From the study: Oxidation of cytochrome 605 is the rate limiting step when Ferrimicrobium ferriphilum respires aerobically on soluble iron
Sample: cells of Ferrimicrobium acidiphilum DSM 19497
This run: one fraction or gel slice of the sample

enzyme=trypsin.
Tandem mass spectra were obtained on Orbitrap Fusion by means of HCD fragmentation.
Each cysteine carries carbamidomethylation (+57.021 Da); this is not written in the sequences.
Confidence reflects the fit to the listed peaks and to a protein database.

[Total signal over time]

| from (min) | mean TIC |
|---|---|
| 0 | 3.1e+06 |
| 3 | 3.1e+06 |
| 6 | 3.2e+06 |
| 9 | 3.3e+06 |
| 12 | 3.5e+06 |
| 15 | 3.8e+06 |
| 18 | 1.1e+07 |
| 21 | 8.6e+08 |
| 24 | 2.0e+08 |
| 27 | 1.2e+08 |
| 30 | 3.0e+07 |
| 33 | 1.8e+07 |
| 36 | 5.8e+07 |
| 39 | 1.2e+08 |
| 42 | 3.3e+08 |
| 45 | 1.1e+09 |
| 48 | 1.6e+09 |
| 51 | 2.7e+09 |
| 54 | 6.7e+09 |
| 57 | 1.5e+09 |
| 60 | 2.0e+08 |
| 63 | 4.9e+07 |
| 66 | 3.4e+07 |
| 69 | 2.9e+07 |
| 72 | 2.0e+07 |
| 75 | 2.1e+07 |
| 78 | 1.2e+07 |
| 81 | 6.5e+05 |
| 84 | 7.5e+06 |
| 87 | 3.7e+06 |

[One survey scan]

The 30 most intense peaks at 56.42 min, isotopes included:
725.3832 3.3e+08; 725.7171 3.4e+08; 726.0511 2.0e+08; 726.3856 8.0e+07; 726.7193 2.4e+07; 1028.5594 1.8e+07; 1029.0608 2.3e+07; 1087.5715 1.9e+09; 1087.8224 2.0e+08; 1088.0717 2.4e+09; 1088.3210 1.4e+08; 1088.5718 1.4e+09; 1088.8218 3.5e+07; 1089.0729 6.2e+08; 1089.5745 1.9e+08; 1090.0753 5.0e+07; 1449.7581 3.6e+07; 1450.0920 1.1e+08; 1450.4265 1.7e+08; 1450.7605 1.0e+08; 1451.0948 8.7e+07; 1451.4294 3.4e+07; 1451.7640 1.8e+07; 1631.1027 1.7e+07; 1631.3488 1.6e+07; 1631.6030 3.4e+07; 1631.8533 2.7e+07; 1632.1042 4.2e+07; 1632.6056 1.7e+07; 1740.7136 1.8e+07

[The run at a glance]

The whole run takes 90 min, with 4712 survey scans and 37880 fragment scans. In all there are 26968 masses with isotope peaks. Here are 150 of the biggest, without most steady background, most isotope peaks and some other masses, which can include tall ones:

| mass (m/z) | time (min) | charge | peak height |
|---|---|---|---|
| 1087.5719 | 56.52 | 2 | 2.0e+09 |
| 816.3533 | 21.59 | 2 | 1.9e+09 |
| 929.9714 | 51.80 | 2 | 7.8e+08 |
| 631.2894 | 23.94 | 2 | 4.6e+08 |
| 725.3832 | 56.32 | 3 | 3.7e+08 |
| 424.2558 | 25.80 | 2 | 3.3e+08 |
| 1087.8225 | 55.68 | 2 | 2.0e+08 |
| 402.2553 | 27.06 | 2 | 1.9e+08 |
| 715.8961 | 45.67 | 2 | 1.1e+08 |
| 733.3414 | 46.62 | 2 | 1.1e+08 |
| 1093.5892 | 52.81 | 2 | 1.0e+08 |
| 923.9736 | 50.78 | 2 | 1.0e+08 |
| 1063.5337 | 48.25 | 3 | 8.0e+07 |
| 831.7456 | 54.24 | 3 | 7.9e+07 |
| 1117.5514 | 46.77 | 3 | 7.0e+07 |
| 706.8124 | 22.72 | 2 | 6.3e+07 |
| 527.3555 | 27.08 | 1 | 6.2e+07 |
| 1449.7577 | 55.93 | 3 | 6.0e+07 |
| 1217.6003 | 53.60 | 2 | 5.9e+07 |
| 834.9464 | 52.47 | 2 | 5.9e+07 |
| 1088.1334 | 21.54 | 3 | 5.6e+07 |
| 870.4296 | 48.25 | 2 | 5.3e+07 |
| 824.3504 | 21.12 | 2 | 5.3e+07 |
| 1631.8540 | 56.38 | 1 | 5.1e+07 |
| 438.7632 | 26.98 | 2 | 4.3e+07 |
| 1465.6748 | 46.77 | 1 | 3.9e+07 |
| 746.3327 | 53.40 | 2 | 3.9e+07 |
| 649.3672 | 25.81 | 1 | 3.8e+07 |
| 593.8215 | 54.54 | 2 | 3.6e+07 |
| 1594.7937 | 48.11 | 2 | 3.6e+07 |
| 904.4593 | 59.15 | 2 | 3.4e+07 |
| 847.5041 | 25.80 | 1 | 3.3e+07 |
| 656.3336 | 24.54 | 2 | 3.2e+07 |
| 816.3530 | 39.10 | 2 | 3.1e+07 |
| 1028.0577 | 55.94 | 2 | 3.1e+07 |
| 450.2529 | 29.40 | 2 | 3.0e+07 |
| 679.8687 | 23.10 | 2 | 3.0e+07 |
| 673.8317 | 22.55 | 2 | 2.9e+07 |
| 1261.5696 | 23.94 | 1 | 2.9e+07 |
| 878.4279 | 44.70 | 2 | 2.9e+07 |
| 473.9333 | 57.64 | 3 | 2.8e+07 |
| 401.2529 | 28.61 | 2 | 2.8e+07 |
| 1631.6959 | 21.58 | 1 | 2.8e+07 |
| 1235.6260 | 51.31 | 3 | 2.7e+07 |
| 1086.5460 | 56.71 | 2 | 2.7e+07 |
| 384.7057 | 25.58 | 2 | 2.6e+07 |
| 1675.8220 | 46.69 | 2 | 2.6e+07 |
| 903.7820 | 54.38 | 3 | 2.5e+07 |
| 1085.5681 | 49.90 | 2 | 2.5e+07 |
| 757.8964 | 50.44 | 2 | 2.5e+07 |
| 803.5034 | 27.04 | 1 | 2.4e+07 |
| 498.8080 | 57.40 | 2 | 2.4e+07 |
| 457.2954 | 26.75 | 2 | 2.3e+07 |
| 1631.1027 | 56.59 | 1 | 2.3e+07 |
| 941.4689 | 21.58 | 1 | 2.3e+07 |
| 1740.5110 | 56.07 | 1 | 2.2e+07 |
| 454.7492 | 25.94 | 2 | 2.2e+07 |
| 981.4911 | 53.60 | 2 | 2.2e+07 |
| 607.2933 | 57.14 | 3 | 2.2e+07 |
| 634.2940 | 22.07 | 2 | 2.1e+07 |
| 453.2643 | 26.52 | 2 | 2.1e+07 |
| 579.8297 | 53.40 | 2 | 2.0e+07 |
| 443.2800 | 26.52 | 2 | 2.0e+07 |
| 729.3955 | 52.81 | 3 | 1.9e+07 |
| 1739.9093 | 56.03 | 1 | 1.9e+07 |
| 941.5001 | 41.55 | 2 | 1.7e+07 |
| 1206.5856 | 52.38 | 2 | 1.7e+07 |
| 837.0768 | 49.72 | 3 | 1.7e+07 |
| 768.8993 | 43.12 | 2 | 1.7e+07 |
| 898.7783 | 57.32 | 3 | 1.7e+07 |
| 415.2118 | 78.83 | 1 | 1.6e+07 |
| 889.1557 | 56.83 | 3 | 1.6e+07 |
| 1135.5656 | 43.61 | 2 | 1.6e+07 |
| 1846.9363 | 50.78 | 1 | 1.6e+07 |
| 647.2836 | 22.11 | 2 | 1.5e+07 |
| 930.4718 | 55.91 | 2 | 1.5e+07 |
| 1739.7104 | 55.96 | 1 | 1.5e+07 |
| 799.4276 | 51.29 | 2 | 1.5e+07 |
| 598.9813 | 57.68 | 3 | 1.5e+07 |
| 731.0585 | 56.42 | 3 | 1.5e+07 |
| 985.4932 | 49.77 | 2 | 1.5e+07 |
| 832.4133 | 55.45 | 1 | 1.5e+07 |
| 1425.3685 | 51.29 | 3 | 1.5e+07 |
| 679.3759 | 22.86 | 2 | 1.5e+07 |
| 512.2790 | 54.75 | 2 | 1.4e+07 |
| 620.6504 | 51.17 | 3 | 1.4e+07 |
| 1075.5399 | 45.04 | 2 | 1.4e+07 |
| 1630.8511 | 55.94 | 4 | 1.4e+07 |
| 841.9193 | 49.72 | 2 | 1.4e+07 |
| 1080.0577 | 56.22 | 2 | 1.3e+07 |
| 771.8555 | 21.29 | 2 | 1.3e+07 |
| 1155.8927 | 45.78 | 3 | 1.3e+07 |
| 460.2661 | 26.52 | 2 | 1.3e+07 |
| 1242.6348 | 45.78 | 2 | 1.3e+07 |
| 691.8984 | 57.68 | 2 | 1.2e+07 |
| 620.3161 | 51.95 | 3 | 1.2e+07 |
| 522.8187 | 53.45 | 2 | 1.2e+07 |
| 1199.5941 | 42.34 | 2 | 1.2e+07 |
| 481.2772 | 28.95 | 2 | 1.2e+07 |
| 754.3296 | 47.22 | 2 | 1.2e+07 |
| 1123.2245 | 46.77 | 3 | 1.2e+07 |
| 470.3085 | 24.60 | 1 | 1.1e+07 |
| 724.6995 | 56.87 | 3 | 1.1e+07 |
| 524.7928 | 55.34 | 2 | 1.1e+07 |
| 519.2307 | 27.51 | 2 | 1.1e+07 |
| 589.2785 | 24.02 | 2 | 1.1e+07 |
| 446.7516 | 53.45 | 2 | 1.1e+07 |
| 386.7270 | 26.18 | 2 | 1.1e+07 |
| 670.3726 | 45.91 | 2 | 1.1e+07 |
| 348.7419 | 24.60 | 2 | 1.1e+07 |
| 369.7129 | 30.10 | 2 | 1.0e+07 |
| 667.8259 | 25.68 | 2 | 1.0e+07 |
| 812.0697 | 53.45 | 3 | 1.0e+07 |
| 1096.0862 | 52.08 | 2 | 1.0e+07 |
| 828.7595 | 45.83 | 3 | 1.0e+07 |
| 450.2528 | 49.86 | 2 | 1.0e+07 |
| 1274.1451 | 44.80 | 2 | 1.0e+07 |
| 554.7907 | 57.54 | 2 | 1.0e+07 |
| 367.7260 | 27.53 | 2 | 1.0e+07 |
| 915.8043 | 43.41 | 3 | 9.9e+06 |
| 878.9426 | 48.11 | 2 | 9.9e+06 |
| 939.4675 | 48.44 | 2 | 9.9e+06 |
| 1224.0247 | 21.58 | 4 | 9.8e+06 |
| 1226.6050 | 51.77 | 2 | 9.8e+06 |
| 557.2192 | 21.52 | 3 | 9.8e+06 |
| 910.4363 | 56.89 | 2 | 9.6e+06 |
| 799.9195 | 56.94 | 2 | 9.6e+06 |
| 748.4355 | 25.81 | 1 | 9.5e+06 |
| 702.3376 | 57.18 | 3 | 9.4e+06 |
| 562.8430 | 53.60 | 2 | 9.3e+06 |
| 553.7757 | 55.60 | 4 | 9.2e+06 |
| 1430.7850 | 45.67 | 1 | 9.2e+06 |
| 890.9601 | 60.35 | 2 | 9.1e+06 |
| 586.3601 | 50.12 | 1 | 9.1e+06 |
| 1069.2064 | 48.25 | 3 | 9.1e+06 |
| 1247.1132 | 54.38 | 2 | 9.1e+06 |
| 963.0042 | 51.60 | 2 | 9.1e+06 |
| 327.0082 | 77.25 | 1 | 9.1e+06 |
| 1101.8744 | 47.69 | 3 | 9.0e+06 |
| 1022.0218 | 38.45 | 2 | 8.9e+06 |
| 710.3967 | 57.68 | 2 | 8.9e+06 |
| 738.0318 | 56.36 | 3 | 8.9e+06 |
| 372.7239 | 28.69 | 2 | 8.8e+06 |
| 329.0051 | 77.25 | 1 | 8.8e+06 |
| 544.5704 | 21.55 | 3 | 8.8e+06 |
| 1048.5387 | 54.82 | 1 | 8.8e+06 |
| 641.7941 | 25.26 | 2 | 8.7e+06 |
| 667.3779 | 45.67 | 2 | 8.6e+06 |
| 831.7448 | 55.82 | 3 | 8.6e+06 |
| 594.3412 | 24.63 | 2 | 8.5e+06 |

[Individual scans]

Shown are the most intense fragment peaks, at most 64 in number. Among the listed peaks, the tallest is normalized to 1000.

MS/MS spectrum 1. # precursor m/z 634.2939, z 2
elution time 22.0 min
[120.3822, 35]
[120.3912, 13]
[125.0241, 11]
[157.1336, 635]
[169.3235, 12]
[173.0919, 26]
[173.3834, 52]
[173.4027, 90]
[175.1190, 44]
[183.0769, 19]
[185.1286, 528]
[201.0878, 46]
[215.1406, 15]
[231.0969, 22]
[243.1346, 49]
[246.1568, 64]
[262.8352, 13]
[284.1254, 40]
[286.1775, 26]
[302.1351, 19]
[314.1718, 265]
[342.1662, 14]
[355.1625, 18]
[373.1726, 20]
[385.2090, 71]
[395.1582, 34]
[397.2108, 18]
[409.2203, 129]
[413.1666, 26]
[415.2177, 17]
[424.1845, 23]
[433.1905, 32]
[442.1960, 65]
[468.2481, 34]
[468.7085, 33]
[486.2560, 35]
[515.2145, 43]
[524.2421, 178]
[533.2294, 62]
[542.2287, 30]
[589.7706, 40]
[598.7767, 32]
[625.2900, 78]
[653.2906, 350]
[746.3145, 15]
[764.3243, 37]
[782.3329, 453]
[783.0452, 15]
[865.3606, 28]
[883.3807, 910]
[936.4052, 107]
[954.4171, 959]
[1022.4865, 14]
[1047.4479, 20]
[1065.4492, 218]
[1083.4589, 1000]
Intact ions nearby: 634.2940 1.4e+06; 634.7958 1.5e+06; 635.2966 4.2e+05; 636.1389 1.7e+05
Best hit: ALEATEEDYAR
Reliability: secure, 99%
Competing matches: none in contention
Peak assignments: 157.13 a2 | 173.09 internal-AT | 175.12 y1 | 183.08 internal-EA-18 | 185.13 b2 | 201.09 internal-EA | 215.14 internal-LE-28 | 231.10 internal-TE | 243.13 internal-LE | 246.16 y2 | 284.13 internal-EAT-18 | 286.18 a3 | 302.14 internal-EAT | 314.17 b3 | 385.21 b4 | 409.22 y3 | 415.22 internal-LEAT | 433.19 y7-18^2+ | 442.20 y7^2+ | 468.25 b5-18 | 468.71 y8-18^2+ | 486.26 b5 | 524.24 y4 | 533.23 y9-18^2+ | 542.23 y9^2+ | 589.77 y10-18^2+ | 598.78 y10^2+ | 625.29 p-18^2+ | 653.29 y5 | 764.32 y6-18 | 782.33 y6 | 883.38 y7 | 936.41 y8-18 | 954.42 y8 | 1065.45 y9-18 | 1083.46 y9

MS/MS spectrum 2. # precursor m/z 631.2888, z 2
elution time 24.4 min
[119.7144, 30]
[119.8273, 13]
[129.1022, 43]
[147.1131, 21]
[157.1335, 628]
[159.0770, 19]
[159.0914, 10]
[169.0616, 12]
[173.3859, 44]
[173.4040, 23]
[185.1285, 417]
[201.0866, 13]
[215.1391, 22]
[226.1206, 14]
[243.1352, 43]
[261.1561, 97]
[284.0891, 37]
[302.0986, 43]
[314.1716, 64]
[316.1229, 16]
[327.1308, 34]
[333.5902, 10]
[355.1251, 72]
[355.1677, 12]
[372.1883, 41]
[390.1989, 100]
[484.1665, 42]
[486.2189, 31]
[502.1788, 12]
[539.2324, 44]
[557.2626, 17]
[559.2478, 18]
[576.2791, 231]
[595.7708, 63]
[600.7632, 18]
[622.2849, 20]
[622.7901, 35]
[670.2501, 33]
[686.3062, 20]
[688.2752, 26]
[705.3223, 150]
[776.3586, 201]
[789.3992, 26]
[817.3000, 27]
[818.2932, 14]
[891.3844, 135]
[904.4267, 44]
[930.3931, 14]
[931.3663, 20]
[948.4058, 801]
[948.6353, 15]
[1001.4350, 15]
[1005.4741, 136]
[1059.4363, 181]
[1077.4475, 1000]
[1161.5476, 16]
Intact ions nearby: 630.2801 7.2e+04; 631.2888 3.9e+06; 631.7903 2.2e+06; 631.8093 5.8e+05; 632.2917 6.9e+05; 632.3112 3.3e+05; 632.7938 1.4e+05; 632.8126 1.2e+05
Best hit: ALEGDAEWENK
Reliability: secure, 99%
Competing matches: none in contention
Peak assignments: 129.10 y1-18 | 147.11 y1 | 157.13 a2 | 159.09 immonium W | 185.13 b2 | 201.09 internal-AE | 215.14 internal-LE-28 | 243.14 internal-LE | 261.16 y2 | 284.09 internal-EGD-18 | 302.10 internal-EGD | 314.17 b3 | 372.19 y3-18 | 390.20 y3 | 486.22 b5 | 539.23 y9^2+ | 557.26 b6 | 559.25 y4-17 | 576.28 y4 | 595.77 y10^2+ | 622.28 p-18^2+ | 686.31 b7 | 705.32 y5 | 776.36 y6 | 891.38 y7 | 930.39 y8-18 | 948.41 y8 | 1059.44 y9-18 | 1077.45 y9

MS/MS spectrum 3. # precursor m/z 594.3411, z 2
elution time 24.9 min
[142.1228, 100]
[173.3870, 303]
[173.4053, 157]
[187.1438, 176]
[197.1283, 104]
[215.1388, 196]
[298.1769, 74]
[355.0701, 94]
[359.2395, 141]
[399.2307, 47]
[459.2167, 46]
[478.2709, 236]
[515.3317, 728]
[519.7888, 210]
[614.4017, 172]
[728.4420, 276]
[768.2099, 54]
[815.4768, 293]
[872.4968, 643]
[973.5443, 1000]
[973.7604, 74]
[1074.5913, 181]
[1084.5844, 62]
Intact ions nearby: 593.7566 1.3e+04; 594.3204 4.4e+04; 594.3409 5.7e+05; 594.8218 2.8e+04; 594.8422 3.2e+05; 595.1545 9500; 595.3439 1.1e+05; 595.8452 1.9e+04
Best hit: LTTGSNVGVLAR
Reliability: secure, 99%
Competing matches: none in contention
Peak assignments: 187.14 a2 | 197.13 b2-18 | 215.14 b2 | 298.18 b3-18 | 359.24 y3 | 399.23 y8-18^2+ | 478.27 y10-18^2+ | 515.33 y5 | 614.40 y6 | 728.44 y7 | 815.48 y8 | 872.50 y9 | 973.54 y10 | 1074.59 y11

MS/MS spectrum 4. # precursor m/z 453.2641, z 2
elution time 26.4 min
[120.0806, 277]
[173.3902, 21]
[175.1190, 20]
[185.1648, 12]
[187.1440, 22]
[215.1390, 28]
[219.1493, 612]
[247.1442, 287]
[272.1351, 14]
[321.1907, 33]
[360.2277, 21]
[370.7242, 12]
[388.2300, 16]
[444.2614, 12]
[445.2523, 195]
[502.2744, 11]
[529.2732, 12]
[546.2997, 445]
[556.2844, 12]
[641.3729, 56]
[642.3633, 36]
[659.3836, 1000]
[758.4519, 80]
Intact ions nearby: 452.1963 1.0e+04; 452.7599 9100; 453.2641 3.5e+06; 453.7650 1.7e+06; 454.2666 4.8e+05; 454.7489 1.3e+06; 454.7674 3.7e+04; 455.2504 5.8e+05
Best hit: FVLTGVNR
Reliability: secure, 99%
Competing matches: none in contention
Peak assignments: 120.08 immonium F | 175.12 y1 | 187.14 internal-LT-28 | 215.14 internal-LT | 219.15 a2 | 247.14 b2 | 272.14 y2-17 | 321.19 y6-18^2+ | 360.23 b3 | 370.72 y7-18^2+ | 388.23 y3 | 444.26 p-18^2+ | 445.25 y4 | 529.27 y5-17 | 546.30 y5 | 641.37 y6-18 | 642.36 y6-17 | 659.38 y6 | 758.45 y7

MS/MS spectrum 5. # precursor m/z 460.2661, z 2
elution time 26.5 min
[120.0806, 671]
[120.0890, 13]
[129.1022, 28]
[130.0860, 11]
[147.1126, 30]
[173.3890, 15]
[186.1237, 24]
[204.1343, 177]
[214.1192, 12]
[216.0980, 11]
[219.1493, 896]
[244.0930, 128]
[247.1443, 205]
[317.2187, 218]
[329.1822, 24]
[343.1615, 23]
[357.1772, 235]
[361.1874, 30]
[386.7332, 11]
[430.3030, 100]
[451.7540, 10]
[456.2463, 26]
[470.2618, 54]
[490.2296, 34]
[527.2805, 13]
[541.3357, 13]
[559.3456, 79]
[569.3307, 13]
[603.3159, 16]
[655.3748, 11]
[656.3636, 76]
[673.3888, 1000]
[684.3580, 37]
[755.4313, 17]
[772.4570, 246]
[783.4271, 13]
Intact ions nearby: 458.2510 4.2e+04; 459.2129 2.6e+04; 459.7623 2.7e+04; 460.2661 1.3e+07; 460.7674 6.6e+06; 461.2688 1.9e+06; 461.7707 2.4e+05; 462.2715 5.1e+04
Best hit: FVNEIIGK
Reliability: secure, 99%
Competing matches: none in contention
Peak assignments: 120.08 immonium F | 129.10 y1-18 | 130.09 y1-17 | 147.11 y1 | 186.12 y2-18 | 204.13 y2 | 214.12 internal-VN | 216.10 internal-NE-28 | 219.15 a2 | 244.09 internal-NE | 247.14 b2 | 317.22 y3 | 343.16 internal-VNE | 357.18 internal-NEI | 361.19 b3 | 386.73 y7^2+ | 430.30 y4 | 451.75 p-17^2+ | 456.25 internal-VNEI | 470.26 internal-NEII | 490.23 b4 | 541.34 y5-18 | 559.35 y5 | 603.32 b5 | 655.37 y6-18 | 656.36 y6-17 | 673.39 y6 | 755.43 y7-17 | 772.46 y7

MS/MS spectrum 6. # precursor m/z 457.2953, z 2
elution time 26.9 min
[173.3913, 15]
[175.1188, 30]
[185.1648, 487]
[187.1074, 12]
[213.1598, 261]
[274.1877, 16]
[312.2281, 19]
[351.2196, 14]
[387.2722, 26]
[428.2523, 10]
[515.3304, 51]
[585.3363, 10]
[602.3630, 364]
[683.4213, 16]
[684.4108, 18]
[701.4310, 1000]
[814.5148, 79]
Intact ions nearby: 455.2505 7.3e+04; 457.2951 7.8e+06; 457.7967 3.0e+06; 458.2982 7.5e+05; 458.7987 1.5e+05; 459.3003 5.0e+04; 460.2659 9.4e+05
Best hit: VIVSQLVR
Reliability: secure, 99%
Competing matches: none in contention
Peak assignments: 175.12 y1 | 185.16 a2 | 187.11 internal-VS | 213.16 b2 | 274.19 y2 | 312.23 b3 | 351.22 y6^2+ | 387.27 y3 | 428.25 internal-IVSQ | 515.33 y4 | 585.34 y5-17 | 602.36 y5 | 683.42 y6-18 | 684.41 y6-17 | 701.43 y6 | 814.51 y7

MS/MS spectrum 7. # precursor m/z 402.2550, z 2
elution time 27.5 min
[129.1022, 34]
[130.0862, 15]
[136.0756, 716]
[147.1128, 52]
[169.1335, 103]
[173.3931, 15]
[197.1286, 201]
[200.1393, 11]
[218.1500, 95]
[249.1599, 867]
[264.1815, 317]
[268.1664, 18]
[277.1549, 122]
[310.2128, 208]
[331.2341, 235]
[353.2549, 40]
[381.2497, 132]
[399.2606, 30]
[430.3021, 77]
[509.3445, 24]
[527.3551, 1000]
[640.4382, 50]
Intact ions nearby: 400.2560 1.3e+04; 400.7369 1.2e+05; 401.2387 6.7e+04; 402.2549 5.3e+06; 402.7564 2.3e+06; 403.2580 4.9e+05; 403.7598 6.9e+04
Best hit: YLPVLAK
Reliability: secure, 99%
Competing matches: none in contention
Peak assignments: 129.10 y1-18 | 130.09 y1-17 | 136.08 immonium Y | 147.11 y1 | 169.13 internal-PV-28 | 197.13 internal-PV | 200.14 y2-18 | 218.15 y2 | 249.16 a2 | 264.18 y5^2+ | 277.15 b2 | 310.21 internal-LPV | 331.23 y3 | 381.25 internal-PVLA | 430.30 y4 | 527.36 y5 | 640.44 y6

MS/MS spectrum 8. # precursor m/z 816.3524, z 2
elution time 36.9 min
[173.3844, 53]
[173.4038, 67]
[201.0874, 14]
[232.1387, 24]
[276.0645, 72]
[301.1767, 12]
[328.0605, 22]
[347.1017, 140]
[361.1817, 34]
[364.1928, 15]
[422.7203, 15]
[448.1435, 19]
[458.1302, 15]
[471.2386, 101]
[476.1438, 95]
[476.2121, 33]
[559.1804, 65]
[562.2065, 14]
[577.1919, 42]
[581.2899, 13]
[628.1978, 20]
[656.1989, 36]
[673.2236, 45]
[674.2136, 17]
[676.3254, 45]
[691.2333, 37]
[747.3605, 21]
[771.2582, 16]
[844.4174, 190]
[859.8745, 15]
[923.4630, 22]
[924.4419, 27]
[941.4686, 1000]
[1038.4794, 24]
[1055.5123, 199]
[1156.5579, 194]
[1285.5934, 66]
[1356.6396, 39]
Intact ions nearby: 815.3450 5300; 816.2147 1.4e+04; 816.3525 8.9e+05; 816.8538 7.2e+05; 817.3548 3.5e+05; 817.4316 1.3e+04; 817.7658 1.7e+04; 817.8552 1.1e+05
Best hit: CDAETNPPASIDEGR
Reliability: secure, 99%
Competing matches: none in contention
Peak assignments: 201.09 internal-AE | 232.14 y2 | 276.06 b2 | 347.10 b3 | 361.18 y3 | 458.13 b4-18 | 471.24 y9^2+ | 476.14 b4 | 476.21 y4 | 559.18 b5-18 | 577.19 b5 | 581.29 internal-PPASID | 673.22 b6-18 | 674.21 b6-17 | 676.33 y6 | 691.23 b6 | 747.36 y7 | 771.26 b7-17 | 844.42 y8 | 923.46 y9-18 | 924.44 y9-17 | 941.47 y9 | 1038.48 y10-17 | 1055.51 y10 | 1156.56 y11 | 1285.59 y12 | 1356.64 y13

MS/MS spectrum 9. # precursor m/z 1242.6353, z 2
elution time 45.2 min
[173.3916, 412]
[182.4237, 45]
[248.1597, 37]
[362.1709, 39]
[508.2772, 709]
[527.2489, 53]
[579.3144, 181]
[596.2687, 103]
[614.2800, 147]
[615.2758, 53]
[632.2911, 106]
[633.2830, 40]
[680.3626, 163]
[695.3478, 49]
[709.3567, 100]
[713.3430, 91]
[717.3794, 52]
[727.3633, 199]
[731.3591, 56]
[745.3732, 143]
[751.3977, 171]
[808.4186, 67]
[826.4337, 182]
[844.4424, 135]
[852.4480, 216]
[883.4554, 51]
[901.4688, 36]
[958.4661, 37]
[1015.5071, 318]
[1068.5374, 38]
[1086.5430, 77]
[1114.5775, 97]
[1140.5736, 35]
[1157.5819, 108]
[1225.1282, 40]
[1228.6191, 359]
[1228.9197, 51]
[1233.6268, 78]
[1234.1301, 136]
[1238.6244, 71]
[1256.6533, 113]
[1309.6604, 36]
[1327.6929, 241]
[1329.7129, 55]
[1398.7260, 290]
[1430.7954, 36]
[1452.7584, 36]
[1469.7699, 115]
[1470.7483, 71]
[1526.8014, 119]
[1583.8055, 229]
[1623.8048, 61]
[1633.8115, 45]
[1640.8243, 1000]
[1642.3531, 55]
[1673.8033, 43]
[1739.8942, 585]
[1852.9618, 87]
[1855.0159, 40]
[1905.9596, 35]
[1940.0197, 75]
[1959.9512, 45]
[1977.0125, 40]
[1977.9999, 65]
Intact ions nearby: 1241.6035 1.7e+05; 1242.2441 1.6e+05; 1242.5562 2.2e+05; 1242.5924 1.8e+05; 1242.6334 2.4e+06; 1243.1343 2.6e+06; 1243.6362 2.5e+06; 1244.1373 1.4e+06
Best hit: ITADGSSIVGGQAVNVYTATAPYTK
Reliability: secure, 99%
Competing matches: none in contention
Peak assignments: 248.16 y2 | 362.17 internal-PYT | 508.28 y4 | 527.25 b6-18 | 579.31 y5 | 614.28 b7-18 | 632.29 b7 | 680.36 y6 | 717.38 a8 | 727.36 b8-18 | 745.37 b8 | 751.40 y7 | 826.43 b9-18 | 844.44 b9 | 852.45 y8 | 883.46 b10-18 | 901.47 b10 | 1015.51 y9 | 1068.54 b12-18 | 1086.54 b12 | 1114.58 y10 | 1157.58 b13 | 1228.62 y11 | 1233.63 p-18^2+ | 1234.13 p-17^2+ | 1238.62 b14-18 | 1256.65 b14 | 1327.69 y12 | 1398.73 y13 | 1469.77 b16 | 1526.80 y14 | 1583.81 y15 | 1623.80 y16-17 | 1640.82 y16 | 1739.89 y17 | 1852.96 y18 | 1905.96 b20 | 1940.02 y19 | 1959.95 b21-17 | 1977.01 b21 | 1978.00 b21 isotope

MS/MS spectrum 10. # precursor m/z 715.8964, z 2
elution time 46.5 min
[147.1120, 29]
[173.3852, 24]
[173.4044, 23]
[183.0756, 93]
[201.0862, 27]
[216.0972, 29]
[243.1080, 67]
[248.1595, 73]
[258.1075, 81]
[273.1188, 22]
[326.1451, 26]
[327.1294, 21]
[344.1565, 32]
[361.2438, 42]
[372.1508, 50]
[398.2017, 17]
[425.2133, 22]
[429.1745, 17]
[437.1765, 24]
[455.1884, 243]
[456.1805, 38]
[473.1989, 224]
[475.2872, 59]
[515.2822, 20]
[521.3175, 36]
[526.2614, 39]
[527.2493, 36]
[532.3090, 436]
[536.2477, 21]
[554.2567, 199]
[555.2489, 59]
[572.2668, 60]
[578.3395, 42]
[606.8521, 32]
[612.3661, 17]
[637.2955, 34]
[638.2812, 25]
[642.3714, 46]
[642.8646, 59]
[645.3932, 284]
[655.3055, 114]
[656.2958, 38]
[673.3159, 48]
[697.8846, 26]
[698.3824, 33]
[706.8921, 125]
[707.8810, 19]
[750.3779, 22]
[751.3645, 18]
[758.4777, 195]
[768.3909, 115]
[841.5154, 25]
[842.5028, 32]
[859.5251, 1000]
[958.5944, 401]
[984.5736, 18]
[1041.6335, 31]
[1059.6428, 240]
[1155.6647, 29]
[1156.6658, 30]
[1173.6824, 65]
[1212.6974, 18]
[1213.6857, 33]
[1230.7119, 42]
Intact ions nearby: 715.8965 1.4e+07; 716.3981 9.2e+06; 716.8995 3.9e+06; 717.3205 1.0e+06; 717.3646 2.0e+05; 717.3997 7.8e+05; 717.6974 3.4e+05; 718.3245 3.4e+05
Best hit: [+42.0106]-SAGNTVTLIGNLTK
Reliability: secure, 99%
Competing matches: none in contention
Peak assignments: 147.11 y1 | 183.08 b2-18 | 201.09 b2 | 216.10 internal-NT | 243.11 internal-AGN | 248.16 y2 | 258.11 b3 | 273.12 internal-GNT | 344.16 a4 | 361.24 y3 | 372.15 b4 | 455.19 b5-18 | 473.20 b5 | 475.29 y4 | 515.28 y5-17 | 521.32 y10-18^2+ | 532.31 y5 | 554.26 b6-18 | 572.27 b6 | 578.34 y11-18^2+ | 606.85 y12-18^2+ | 642.37 y13-18^2+ | 642.86 y13-17^2+ | 645.39 y6 | 655.31 b7-18 | 673.32 b7 | 706.89 p-18^2+ | 758.48 y7 | 768.39 b8-18 | 841.52 y8-18 | 842.50 y8-17 | 859.53 y8 | 958.59 y9 | 1041.63 y10-18 | 1059.64 y10 | 1155.66 y11-18 | 1156.67 y11-17 | 1173.68 y11 | 1212.70 y12-18 | 1213.69 y12-17 | 1230.71 y12

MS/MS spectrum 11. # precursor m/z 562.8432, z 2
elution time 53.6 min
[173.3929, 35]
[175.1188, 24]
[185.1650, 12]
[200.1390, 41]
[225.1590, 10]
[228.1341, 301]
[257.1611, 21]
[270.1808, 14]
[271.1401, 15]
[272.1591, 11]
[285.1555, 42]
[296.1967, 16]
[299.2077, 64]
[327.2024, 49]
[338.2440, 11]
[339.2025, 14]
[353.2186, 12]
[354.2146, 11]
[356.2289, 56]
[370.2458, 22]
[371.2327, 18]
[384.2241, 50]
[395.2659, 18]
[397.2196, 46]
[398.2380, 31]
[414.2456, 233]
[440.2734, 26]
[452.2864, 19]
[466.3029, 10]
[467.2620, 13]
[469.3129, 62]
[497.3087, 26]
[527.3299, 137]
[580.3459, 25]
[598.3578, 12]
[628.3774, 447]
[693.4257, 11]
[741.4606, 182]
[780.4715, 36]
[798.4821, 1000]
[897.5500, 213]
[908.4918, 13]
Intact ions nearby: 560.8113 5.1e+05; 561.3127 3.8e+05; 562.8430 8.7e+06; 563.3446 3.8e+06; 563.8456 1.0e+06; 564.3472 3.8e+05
Best hit: GGIVGLTLPAAR
Reliability: secure, 99%
Competing matches: none in contention
Peak assignments: 175.12 y1 | 200.14 a3 | 228.13 b3 | 270.18 internal-GIV | 272.16 internal-GLT | 299.21 a4 | 327.20 b4 | 353.22 internal-LPAA | 356.23 a5 | 371.23 y7^2+ | 384.22 b5 | 397.22 y4-17 | 414.25 y4 | 440.27 y9-18^2+ | 469.31 a6 | 497.31 b6 | 527.33 y5 | 580.35 b7-18 | 598.36 b7 | 628.38 y6 | 693.43 b8-18 | 741.46 y7 | 780.47 y8-18 | 798.48 y8 | 897.55 y9

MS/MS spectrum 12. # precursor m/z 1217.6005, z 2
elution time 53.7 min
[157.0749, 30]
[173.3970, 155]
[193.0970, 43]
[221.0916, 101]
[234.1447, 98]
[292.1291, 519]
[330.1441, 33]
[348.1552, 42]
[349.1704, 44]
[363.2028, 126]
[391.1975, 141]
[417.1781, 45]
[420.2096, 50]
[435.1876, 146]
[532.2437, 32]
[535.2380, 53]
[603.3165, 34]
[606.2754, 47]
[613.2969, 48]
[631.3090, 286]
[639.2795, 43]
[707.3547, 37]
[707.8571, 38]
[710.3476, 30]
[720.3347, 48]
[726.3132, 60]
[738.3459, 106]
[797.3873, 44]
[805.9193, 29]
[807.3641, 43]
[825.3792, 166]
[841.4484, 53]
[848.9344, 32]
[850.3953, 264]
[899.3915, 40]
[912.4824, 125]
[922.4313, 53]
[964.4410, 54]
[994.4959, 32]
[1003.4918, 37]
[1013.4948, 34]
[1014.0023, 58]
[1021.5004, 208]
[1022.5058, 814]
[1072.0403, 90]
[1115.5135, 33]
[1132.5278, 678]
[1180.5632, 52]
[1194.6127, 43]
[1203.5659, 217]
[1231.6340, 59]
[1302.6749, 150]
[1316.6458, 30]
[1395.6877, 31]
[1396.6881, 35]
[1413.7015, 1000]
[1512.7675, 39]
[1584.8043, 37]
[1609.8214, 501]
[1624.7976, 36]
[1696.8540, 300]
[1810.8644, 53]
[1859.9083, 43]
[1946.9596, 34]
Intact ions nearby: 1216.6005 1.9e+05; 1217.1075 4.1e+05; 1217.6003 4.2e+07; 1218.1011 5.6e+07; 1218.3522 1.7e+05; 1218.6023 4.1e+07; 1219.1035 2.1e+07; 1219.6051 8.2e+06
Best hit: GYAVPSYSPVPLAPANPFADAN[+0.9840]SK
Reliability: secure, 99%
Competing matches: none in contention
Peak assignments: 193.10 a2 | 221.09 b2 | 234.14 y2 | 292.13 b3 | 330.14 internal-PSY-18 | 348.16 internal-PSY | 349.17 y3 | 363.20 a4 | 391.20 b4 | 420.21 y4 | 435.19 internal-PSYS | 532.24 internal-PSYSP | 535.24 y5 | 606.28 y6 | 631.31 internal-PSYSPV | 707.35 y14^2+ | 707.86 y14^2+ isotope | 710.35 a7 | 720.33 b7-18 | 738.35 b7 | 797.39 a8 | 807.36 b8-18 | 825.38 b8 | 848.93 y17^2+ | 850.40 y8 | 922.43 b9 | 964.44 y9 | 1003.49 b10-18 | 1013.49 y20-18^2+ | 1014.00 y20-18^2+ isotope | 1021.50 b10 | 1022.51 y20^2+ | 1072.04 y21^2+ | 1132.53 y11 | 1203.57 y12 | 1231.63 b12 | 1302.67 b13 | 1316.65 y13 | 1395.69 y14-18 | 1396.69 y14-17 | 1413.70 y14 | 1512.77 y15 | 1584.80 b16 | 1609.82 y16 | 1696.85 y17 | 1859.91 y18 | 1946.96 y19

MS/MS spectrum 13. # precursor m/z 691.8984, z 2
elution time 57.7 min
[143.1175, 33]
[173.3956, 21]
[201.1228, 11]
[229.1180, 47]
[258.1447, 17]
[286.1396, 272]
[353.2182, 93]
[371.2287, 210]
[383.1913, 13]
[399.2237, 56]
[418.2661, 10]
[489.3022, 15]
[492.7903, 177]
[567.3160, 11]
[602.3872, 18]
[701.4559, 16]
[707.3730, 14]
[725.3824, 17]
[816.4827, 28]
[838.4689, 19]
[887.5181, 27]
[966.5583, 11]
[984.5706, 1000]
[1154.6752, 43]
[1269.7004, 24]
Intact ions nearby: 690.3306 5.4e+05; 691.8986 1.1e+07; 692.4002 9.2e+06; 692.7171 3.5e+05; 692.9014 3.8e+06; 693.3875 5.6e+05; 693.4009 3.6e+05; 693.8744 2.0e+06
Best hit: IDGIPADVLASALK
Reliability: secure, 99%
Competing matches: none in contention
Peak assignments: 201.12 a2 | 229.12 b2 | 258.14 a3 | 286.14 b3 | 371.23 a4 | 383.19 internal-DGIP | 399.22 b4 | 418.27 y4 | 489.30 y5 | 492.79 y10^2+ | 567.32 b6 | 602.39 y6 | 701.46 y7 | 816.48 y8 | 887.52 y9 | 966.56 y10-18 | 984.57 y10 | 1154.68 y12 | 1269.70 y13

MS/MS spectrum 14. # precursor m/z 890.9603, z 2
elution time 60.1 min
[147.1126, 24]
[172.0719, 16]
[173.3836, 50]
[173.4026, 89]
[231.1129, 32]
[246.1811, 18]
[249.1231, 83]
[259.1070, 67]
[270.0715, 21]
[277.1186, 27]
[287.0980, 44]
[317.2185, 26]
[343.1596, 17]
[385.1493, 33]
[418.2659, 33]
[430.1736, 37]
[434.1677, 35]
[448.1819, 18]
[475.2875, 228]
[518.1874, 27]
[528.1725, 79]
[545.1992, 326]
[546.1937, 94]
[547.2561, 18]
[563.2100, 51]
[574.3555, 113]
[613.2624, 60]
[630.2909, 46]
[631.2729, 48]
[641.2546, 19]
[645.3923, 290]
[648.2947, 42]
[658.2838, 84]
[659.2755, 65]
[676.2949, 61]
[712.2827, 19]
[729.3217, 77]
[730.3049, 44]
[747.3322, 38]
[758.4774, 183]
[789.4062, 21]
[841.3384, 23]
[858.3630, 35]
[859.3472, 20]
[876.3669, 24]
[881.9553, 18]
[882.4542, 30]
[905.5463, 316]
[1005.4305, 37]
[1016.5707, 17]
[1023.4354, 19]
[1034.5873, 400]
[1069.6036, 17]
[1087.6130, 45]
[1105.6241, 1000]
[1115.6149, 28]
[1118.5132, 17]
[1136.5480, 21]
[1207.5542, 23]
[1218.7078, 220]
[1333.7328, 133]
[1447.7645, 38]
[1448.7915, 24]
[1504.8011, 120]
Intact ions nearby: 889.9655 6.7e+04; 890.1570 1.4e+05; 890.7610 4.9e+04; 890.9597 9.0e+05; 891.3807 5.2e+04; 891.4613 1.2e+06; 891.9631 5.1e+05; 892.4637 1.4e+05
Best hit: EFGNDIAEFIAVGTAVK
Reliability: secure, 99%
Competing matches: none in contention
Peak assignments: 147.11 y1 | 172.07 internal-GN | 246.18 y2 | 249.12 a2 | 259.11 b2-18 | 277.12 b2 | 287.10 internal-GND | 317.22 y3 | 343.16 internal-NDI | 418.27 y4 | 430.17 b4-18 | 434.17 internal-FGND | 448.18 b4 | 475.29 y5 | 545.20 b5-18 | 563.21 b5 | 574.36 y6 | 645.39 y7 | 648.29 a6 | 658.28 b6-18 | 676.29 b6 | 729.32 b7-18 | 730.30 b7-17 | 747.33 b7 | 758.48 y8 | 858.36 b8-18 | 859.35 b8-17 | 876.37 b8 | 881.96 p-18^2+ | 882.45 p-18^2+ isotope | 905.55 y9 | 1005.43 b9-18 | 1016.57 y10-18 | 1023.44 b9 | 1034.59 y10 | 1087.61 y11-18 | 1105.62 y11 | 1118.51 b10-18 | 1207.55 b11 | 1218.71 y12 | 1333.73 y13 | 1504.80 y15

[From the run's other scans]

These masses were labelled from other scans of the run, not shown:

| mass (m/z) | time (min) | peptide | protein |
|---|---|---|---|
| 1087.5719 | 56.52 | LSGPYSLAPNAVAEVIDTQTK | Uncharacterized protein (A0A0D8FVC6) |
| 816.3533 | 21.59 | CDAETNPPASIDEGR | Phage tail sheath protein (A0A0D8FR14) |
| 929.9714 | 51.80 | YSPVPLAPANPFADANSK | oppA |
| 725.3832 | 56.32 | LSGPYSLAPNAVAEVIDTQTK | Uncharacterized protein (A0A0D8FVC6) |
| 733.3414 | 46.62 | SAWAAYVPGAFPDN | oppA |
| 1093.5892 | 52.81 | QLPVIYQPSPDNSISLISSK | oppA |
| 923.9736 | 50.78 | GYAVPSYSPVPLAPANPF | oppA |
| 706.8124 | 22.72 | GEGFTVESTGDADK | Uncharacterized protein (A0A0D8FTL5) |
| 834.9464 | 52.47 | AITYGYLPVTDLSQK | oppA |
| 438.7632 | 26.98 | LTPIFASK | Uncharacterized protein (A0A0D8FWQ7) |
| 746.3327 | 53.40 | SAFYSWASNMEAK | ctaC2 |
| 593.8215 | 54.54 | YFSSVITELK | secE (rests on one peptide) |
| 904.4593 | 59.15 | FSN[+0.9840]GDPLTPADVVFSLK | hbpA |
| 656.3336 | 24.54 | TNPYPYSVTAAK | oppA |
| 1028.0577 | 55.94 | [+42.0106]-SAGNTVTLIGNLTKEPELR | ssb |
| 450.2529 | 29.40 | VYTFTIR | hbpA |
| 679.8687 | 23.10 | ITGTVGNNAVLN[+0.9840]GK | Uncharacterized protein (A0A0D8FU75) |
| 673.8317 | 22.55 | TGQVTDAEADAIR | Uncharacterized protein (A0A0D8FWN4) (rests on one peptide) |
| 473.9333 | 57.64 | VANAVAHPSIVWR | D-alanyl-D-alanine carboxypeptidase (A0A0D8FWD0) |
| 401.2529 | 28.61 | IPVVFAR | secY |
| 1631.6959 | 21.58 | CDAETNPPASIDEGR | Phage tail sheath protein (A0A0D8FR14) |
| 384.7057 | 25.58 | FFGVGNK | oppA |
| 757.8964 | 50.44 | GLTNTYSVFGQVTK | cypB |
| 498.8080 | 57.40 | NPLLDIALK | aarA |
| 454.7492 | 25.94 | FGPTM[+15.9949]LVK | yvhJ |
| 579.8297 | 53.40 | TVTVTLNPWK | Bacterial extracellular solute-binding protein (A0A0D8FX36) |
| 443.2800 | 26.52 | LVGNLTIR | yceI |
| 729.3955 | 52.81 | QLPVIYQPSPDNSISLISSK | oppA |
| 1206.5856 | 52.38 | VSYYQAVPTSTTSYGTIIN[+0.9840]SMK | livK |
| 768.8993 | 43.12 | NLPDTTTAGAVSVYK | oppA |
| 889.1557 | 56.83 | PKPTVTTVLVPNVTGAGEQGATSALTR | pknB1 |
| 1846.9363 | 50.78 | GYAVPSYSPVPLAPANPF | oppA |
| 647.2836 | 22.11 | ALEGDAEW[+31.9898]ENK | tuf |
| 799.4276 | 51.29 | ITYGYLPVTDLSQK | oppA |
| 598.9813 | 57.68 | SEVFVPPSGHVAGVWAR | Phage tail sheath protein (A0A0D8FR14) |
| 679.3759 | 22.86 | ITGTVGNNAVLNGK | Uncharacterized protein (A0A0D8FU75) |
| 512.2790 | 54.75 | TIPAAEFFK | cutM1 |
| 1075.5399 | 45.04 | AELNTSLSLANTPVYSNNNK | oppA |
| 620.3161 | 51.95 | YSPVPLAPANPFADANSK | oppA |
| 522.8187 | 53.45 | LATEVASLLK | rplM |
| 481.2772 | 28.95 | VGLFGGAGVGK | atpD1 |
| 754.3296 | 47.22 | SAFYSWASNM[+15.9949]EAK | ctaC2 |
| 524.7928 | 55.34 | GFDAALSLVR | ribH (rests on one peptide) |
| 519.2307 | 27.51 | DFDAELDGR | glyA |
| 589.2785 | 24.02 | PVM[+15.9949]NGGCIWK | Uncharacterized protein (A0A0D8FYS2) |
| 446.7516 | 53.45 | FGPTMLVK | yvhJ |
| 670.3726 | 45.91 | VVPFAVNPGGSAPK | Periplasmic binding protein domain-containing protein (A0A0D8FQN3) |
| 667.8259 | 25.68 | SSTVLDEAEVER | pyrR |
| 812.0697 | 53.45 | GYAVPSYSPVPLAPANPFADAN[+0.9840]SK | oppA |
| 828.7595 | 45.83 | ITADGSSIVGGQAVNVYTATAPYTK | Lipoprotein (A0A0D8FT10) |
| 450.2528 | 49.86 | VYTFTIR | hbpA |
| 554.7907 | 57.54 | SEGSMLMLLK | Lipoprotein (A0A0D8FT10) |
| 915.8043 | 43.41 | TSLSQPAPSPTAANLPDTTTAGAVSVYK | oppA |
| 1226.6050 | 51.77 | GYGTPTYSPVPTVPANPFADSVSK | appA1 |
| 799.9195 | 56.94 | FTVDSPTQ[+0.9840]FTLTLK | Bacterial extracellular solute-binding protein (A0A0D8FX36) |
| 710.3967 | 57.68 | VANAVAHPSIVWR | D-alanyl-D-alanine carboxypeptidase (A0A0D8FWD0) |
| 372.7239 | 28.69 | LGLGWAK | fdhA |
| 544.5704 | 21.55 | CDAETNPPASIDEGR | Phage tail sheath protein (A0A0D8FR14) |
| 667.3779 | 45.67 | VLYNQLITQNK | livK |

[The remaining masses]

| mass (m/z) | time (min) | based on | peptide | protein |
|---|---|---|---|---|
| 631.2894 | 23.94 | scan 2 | ALEGDAEWENK | tuf |
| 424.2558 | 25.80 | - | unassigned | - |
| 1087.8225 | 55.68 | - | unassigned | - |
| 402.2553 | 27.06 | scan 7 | YLPVLAK | Uncharacterized protein (A0A0D8FYY8) |
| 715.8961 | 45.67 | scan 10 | [+42.0106]-SAGNTVTLIGNLTK | ssb |
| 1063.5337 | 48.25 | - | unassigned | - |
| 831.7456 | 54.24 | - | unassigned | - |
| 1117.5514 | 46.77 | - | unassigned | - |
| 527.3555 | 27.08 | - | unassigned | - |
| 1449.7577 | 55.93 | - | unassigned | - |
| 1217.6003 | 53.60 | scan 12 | GYAVPSYSPVPLAPANPFADAN[+0.9840]SK | oppA |
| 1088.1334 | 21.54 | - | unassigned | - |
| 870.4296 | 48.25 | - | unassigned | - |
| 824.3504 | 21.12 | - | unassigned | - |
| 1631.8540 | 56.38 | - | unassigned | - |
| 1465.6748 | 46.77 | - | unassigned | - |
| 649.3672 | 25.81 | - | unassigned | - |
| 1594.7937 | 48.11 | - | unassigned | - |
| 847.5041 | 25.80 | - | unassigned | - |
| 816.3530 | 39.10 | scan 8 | CDAETNPPASIDEGR | Phage tail sheath protein (A0A0D8FR14) |
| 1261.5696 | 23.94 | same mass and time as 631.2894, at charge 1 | ALEGDAEWENK | tuf |
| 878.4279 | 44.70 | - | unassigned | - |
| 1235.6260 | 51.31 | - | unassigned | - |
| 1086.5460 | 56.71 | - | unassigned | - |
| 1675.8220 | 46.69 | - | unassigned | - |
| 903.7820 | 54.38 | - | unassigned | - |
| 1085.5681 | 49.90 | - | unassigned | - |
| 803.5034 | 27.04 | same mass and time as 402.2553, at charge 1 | YLPVLAK | Uncharacterized protein (A0A0D8FYY8) |
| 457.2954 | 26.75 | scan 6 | VIVSQLVR | rpoB |
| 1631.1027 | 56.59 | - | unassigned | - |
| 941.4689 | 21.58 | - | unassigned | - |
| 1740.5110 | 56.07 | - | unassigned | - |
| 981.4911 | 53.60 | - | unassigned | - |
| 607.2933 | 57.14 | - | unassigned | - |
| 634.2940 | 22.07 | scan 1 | ALEATEEDYAR | proA |
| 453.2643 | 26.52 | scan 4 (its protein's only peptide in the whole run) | FVLTGVNR | Glycosyltransferase RgtA/B/C/D-like domain-containing protein (A0A0D8FQC8) (rests on one peptide) |
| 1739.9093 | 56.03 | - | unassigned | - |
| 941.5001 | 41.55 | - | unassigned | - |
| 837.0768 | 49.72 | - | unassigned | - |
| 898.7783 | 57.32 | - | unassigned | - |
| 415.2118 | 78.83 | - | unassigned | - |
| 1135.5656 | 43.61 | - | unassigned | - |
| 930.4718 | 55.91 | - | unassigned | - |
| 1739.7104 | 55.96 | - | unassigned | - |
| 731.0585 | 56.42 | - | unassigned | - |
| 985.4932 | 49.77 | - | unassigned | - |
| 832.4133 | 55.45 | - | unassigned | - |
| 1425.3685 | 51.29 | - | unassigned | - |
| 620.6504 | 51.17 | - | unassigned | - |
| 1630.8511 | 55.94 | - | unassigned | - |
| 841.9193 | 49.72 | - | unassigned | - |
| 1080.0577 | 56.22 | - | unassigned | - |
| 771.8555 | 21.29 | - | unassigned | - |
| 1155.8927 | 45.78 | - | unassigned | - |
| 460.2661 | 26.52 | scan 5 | FVNEIIGK | rpoC |
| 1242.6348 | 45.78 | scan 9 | ITADGSSIVGGQAVNVYTATAPYTK | Lipoprotein (A0A0D8FT10) |
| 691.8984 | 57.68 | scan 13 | IDGIPADVLASALK | pnp |
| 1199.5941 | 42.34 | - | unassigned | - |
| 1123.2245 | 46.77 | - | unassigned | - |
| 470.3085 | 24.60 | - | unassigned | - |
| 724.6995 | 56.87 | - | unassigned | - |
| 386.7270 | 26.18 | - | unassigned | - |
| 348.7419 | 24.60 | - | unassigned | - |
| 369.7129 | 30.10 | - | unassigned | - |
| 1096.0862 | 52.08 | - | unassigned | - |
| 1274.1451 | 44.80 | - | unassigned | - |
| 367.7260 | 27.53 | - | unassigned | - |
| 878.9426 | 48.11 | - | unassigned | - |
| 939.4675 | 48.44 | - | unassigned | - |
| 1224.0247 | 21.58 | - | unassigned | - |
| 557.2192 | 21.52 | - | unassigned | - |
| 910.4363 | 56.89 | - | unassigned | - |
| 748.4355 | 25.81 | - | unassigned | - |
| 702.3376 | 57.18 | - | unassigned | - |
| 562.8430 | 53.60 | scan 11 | GGIVGLTLPAAR | fabG1 |
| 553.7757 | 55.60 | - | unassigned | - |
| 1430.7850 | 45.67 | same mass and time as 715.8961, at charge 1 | [+42.0106]-SAGNTVTLIGNLTK | ssb |
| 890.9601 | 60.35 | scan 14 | EFGNDIAEFIAVGTAVK | Heavy metal-binding domain-containing protein (A0A0D8FQK1) |
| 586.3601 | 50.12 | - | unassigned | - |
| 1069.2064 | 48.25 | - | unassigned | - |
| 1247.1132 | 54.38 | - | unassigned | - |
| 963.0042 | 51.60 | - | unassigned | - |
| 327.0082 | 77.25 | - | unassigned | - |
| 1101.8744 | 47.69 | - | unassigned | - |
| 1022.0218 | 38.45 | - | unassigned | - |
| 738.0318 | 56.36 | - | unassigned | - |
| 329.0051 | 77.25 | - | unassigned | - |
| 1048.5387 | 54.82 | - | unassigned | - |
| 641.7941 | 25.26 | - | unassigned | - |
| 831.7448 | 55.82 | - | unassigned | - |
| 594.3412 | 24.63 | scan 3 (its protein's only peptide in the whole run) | LTTGSNVGVLAR | nuoJ (rests on one peptide) |

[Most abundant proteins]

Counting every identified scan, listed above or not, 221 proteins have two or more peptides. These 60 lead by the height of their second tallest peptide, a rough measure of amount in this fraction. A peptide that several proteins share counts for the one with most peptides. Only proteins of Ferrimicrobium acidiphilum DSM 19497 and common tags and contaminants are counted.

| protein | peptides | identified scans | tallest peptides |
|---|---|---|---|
| Periplasmic oligopeptide-binding protein (oppA, A0A0D8FXN5) | 62 | 2261 | 7.8e+08 1.5e+08 1.1e+08 |
| Single-stranded DNA-binding protein (ssb, A0A0D8FW67) | 4 | 281 | 1.1e+08 3.1e+07 5.7e+06 |
| Heme-binding protein A (hbpA, A0A0D8FTQ9) | 11 | 296 | 3.4e+07 3.0e+07 7.6e+05 |
| Phage tail sheath protein (FEAC_28460, A0A0D8FR14) | 22 | 946 | 1.9e+09 1.5e+07 7.8e+06 |
| Lipoprotein (FEAC_17750, A0A0D8FT10) | 9 | 213 | 1.3e+07 1.0e+07 6.8e+06 |
| Bacterial extracellular solute-binding protein (FEAC_02050, A0A0D8FX36) | 10 | 183 | 2.0e+07 9.6e+06 3.1e+06 |
| Leucine-specific-binding protein (livK, A0A0D8FQH3) | 18 | 334 | 1.7e+07 8.6e+06 6.7e+06 |
| L-lysine--8-amino-7-oxononanoate transaminase (bioK1, A0A0D8FYE0) | 6 | 154 | 8.3e+06 7.7e+06 6.3e+05 |
| Periplasmic binding protein domain-containing protein (FEAC_28220, A0A0D8FQN3) | 7 | 88 | 1.1e+07 7.6e+06 7.1e+05 |
| Putative transcriptional regulator YvhJ (yvhJ, A0A0D8FXJ1) | 6 | 208 | 2.2e+07 7.4e+06 4.7e+06 |
| L-glyceraldehyde 3-phosphate reductase (gpr1, A0A0D8FWV0) | 4 | 55 | 7.9e+06 7.2e+06 4.7e+05 |
| Cysteine synthase (cysK1, A0A0D8FRU4) | 8 | 185 | 6.5e+06 6.4e+06 4.6e+06 |
| Carbon monoxide dehydrogenase medium chain (cutM1, A0A0D8FX23) | 4 | 82 | 1.4e+07 5.9e+06 8.2e+05 |
| Peptidyl-prolyl cis-trans isomerase (cypB, A0A0D8FTG1) | 5 | 138 | 2.5e+07 5.3e+06 1.4e+06 |
| Uncharacterized protein (FEAC_08130, A0A0D8FWQ7) | 2 | 45 | 4.3e+07 5.0e+06 |
| D-alanyl-D-alanine carboxypeptidase (FEAC_08450, A0A0D8FWD0) | 9 | 251 | 2.8e+07 4.7e+06 3.9e+06 |
| Putative ABC transporter-binding protein (FEAC_27220, A0A0D8FQH5) | 12 | 133 | 6.9e+06 4.7e+06 4.7e+06 |
| 3-oxoacyl-[acyl-carrier-protein] reductase FabG (fabG1, A0A0D8FXX1) | 4 | 51 | 9.3e+06 4.6e+06 4.5e+05 |
| Foldase protein PrsA (prsA, A0A0D8FUV8) | 5 | 46 | 4.9e+06 4.5e+06 5.5e+05 |
| Lipoprotein (FEAC_11280, A0A0D8FV87) | 6 | 94 | 7.4e+06 4.2e+06 8.9e+05 |
| ATP synthase subunit delta (atpD2, A0A0D8FWA4) | 3 | 70 | 4.8e+06 4.1e+06 4.2e+05 |
| Glutathione-independent formaldehyde dehydrogenase (fdhA, A0A0D8FW21) | 3 | 27 | 8.8e+06 4.0e+06 7.8e+05 |
| cytochrome-c oxidase (ctaC2, A0A0D8FR91) | 2 | 208 | 3.9e+07 3.9e+06 |
| Bifunctional protein PyrR (pyrR, A0A0D8FSU6) | 3 | 84 | 1.0e+07 3.9e+06 5.0e+05 |
| non-specific serine/threonine protein kinase (pknB1, A0A0D8FTE6) | 7 | 77 | 1.6e+07 3.9e+06 1.0e+06 |
| Citrate synthase (aarA, A0A0D8FWD8) | 4 | 142 | 2.4e+07 3.6e+06 1.2e+06 |
| Ureidoglycolate lyase (FEAC_00460, A0A0D8FY25) | 2 | 32 | 6.1e+06 3.6e+06 |
| DNA-directed RNA polymerase subunit beta (rpoB, A0A0D8FWV3) | 4 | 80 | 2.3e+07 3.5e+06 2.2e+05 |
| Translation initiation factor IF-2 (infB, A0A0D8FYI4) | 3 | 62 | 4.0e+06 3.5e+06 2.9e+05 |
| Ketol-acid reductoisomerase (NADP(+)) (ilvC, A0A0D8FW30) | 2 | 54 | 6.7e+06 3.4e+06 |
| Uncharacterized protein (FEAC_18280, A0A0D8FTL5) | 4 | 89 | 6.3e+07 3.3e+06 2.3e+06 |
| Penicillin-binding protein PbpB (pbpB1, A0A0D8FXR8) | 8 | 79 | 4.3e+06 3.3e+06 1.7e+06 |
| Uncharacterized protein (FEAC_09450, A0A0D8FVC6) | 10 | 831 | 2.0e+09 3.1e+06 1.9e+06 |
| Ycf48-like protein (FEAC_23920, A0A0D8FUA9) | 4 | 61 | 3.1e+06 2.8e+06 3.2e+05 |
| L-lysine--8-amino-7-oxononanoate transaminase (bioK2, A0A0D8FS89) | 2 | 52 | 5.0e+06 2.8e+06 |
| Uncharacterized protein (FEAC_24950, A0A0D8FU75) | 7 | 168 | 3.0e+07 2.6e+06 2.6e+06 |
| Bacterial extracellular solute-binding protein (FEAC_09250, A0A0D8FVB3) | 4 | 36 | 3.8e+06 2.6e+06 1.6e+06 |
| NADH-quinone oxidoreductase subunit M (nuoM, A0A0D8FWL1) | 6 | 27 | 3.6e+06 2.5e+06 7.3e+05 |
| Large ribosomal subunit protein uL13 (rplM, A0A0D8FX70) | 2 | 45 | 1.2e+07 2.3e+06 |
| Polyribonucleotide nucleotidyltransferase (pnp, A0A0D8FYI0) | 6 | 136 | 1.2e+07 2.2e+06 2.1e+06 |
| Trigger factor (tig, A0A0D8FY46) | 5 | 31 | 4.0e+06 2.2e+06 8.9e+05 |
| Gamma-glutamyl phosphate reductase (proA, A0A0D8FY30) | 2 | 30 | 2.1e+07 2.2e+06 |
| Chaperonin GroEL (groL2, A0A0D8FWT3) | 14 | 132 | 5.2e+06 2.1e+06 1.6e+06 |
| Small ribosomal subunit protein uS3 (rpsC, A0A0D8FWT4) | 3 | 56 | 3.8e+06 2.1e+06 1.5e+06 |
| Leucine-binding protein domain-containing protein (FEAC_09740, A0A0D8FYA6) | 5 | 37 | 2.6e+06 2.1e+06 5.1e+05 |
| Lipoprotein LpqB (FEAC_19450, A0A0D8FST7) | 2 | 14 | 2.1e+06 2.1e+06 |
| Transcription elongation factor GreA (greA, A0A0D8FW35) | 2 | 7 | 2.4e+06 2.0e+06 |
| Ycf48-like protein (hcf1361, A0A0D8FWB3) | 4 | 35 | 2.8e+06 1.9e+06 1.0e+06 |
| Cyclic pyranopterin monophosphate synthase (moaC, A0A0D8FXC7) | 4 | 16 | 2.8e+06 1.9e+06 7.2e+05 |
| Protein translocase subunit SecY (secY, A0A0D8FYR4) | 4 | 61 | 2.8e+07 1.7e+06 1.2e+06 |
| 3-oxoacyl-[acyl-carrier-protein] reductase FabG (fabG4, A0A0D8FQT8) | 3 | 46 | 2.6e+06 1.7e+06 1.3e+06 |
| Protein translocase subunit SecA (secA, A0A0D8FVV7) | 5 | 11 | 2.0e+06 1.7e+06 5.9e+05 |
| DUF4232 domain-containing protein (FEAC_30090, A0A0D8FQ44) | 2 | 5 | 3.7e+06 1.7e+06 |
| 30S ribosomal protein S1 (rpsA, A0A0D8FSJ1) | 3 | 52 | 2.2e+06 1.6e+06 3.1e+05 |
| Acetate--CoA ligase (acsA2, A0A0D8FRT3) | 4 | 43 | 2.4e+06 1.6e+06 1.4e+06 |
| Dihydrolipoyl dehydrogenase (lpdG, A0A0D8FY79) | 3 | 22 | 2.5e+06 1.6e+06 5.2e+05 |
| DNA topoisomerase (ATP-hydrolyzing) (gyrA, A0A0D8FTI6) | 5 | 13 | 3.1e+06 1.6e+06 4.6e+05 |
| Succinate--CoA ligase [ADP-forming] subunit alpha (sucD, A0A0D8FSZ0) | 6 | 53 | 2.1e+06 1.5e+06 1.1e+06 |
| Putative short-chain type dehydrogenase/reductase (FEAC_14920, A0A0D8FTW6) | 4 | 44 | 1.8e+06 1.5e+06 1.1e+06 |
| Putative 2-aminoethylphosphonate-binding periplasmic protein (phnS, A0A0D8FUI5) | 2 | 26 | 5.0e+06 1.5e+06 |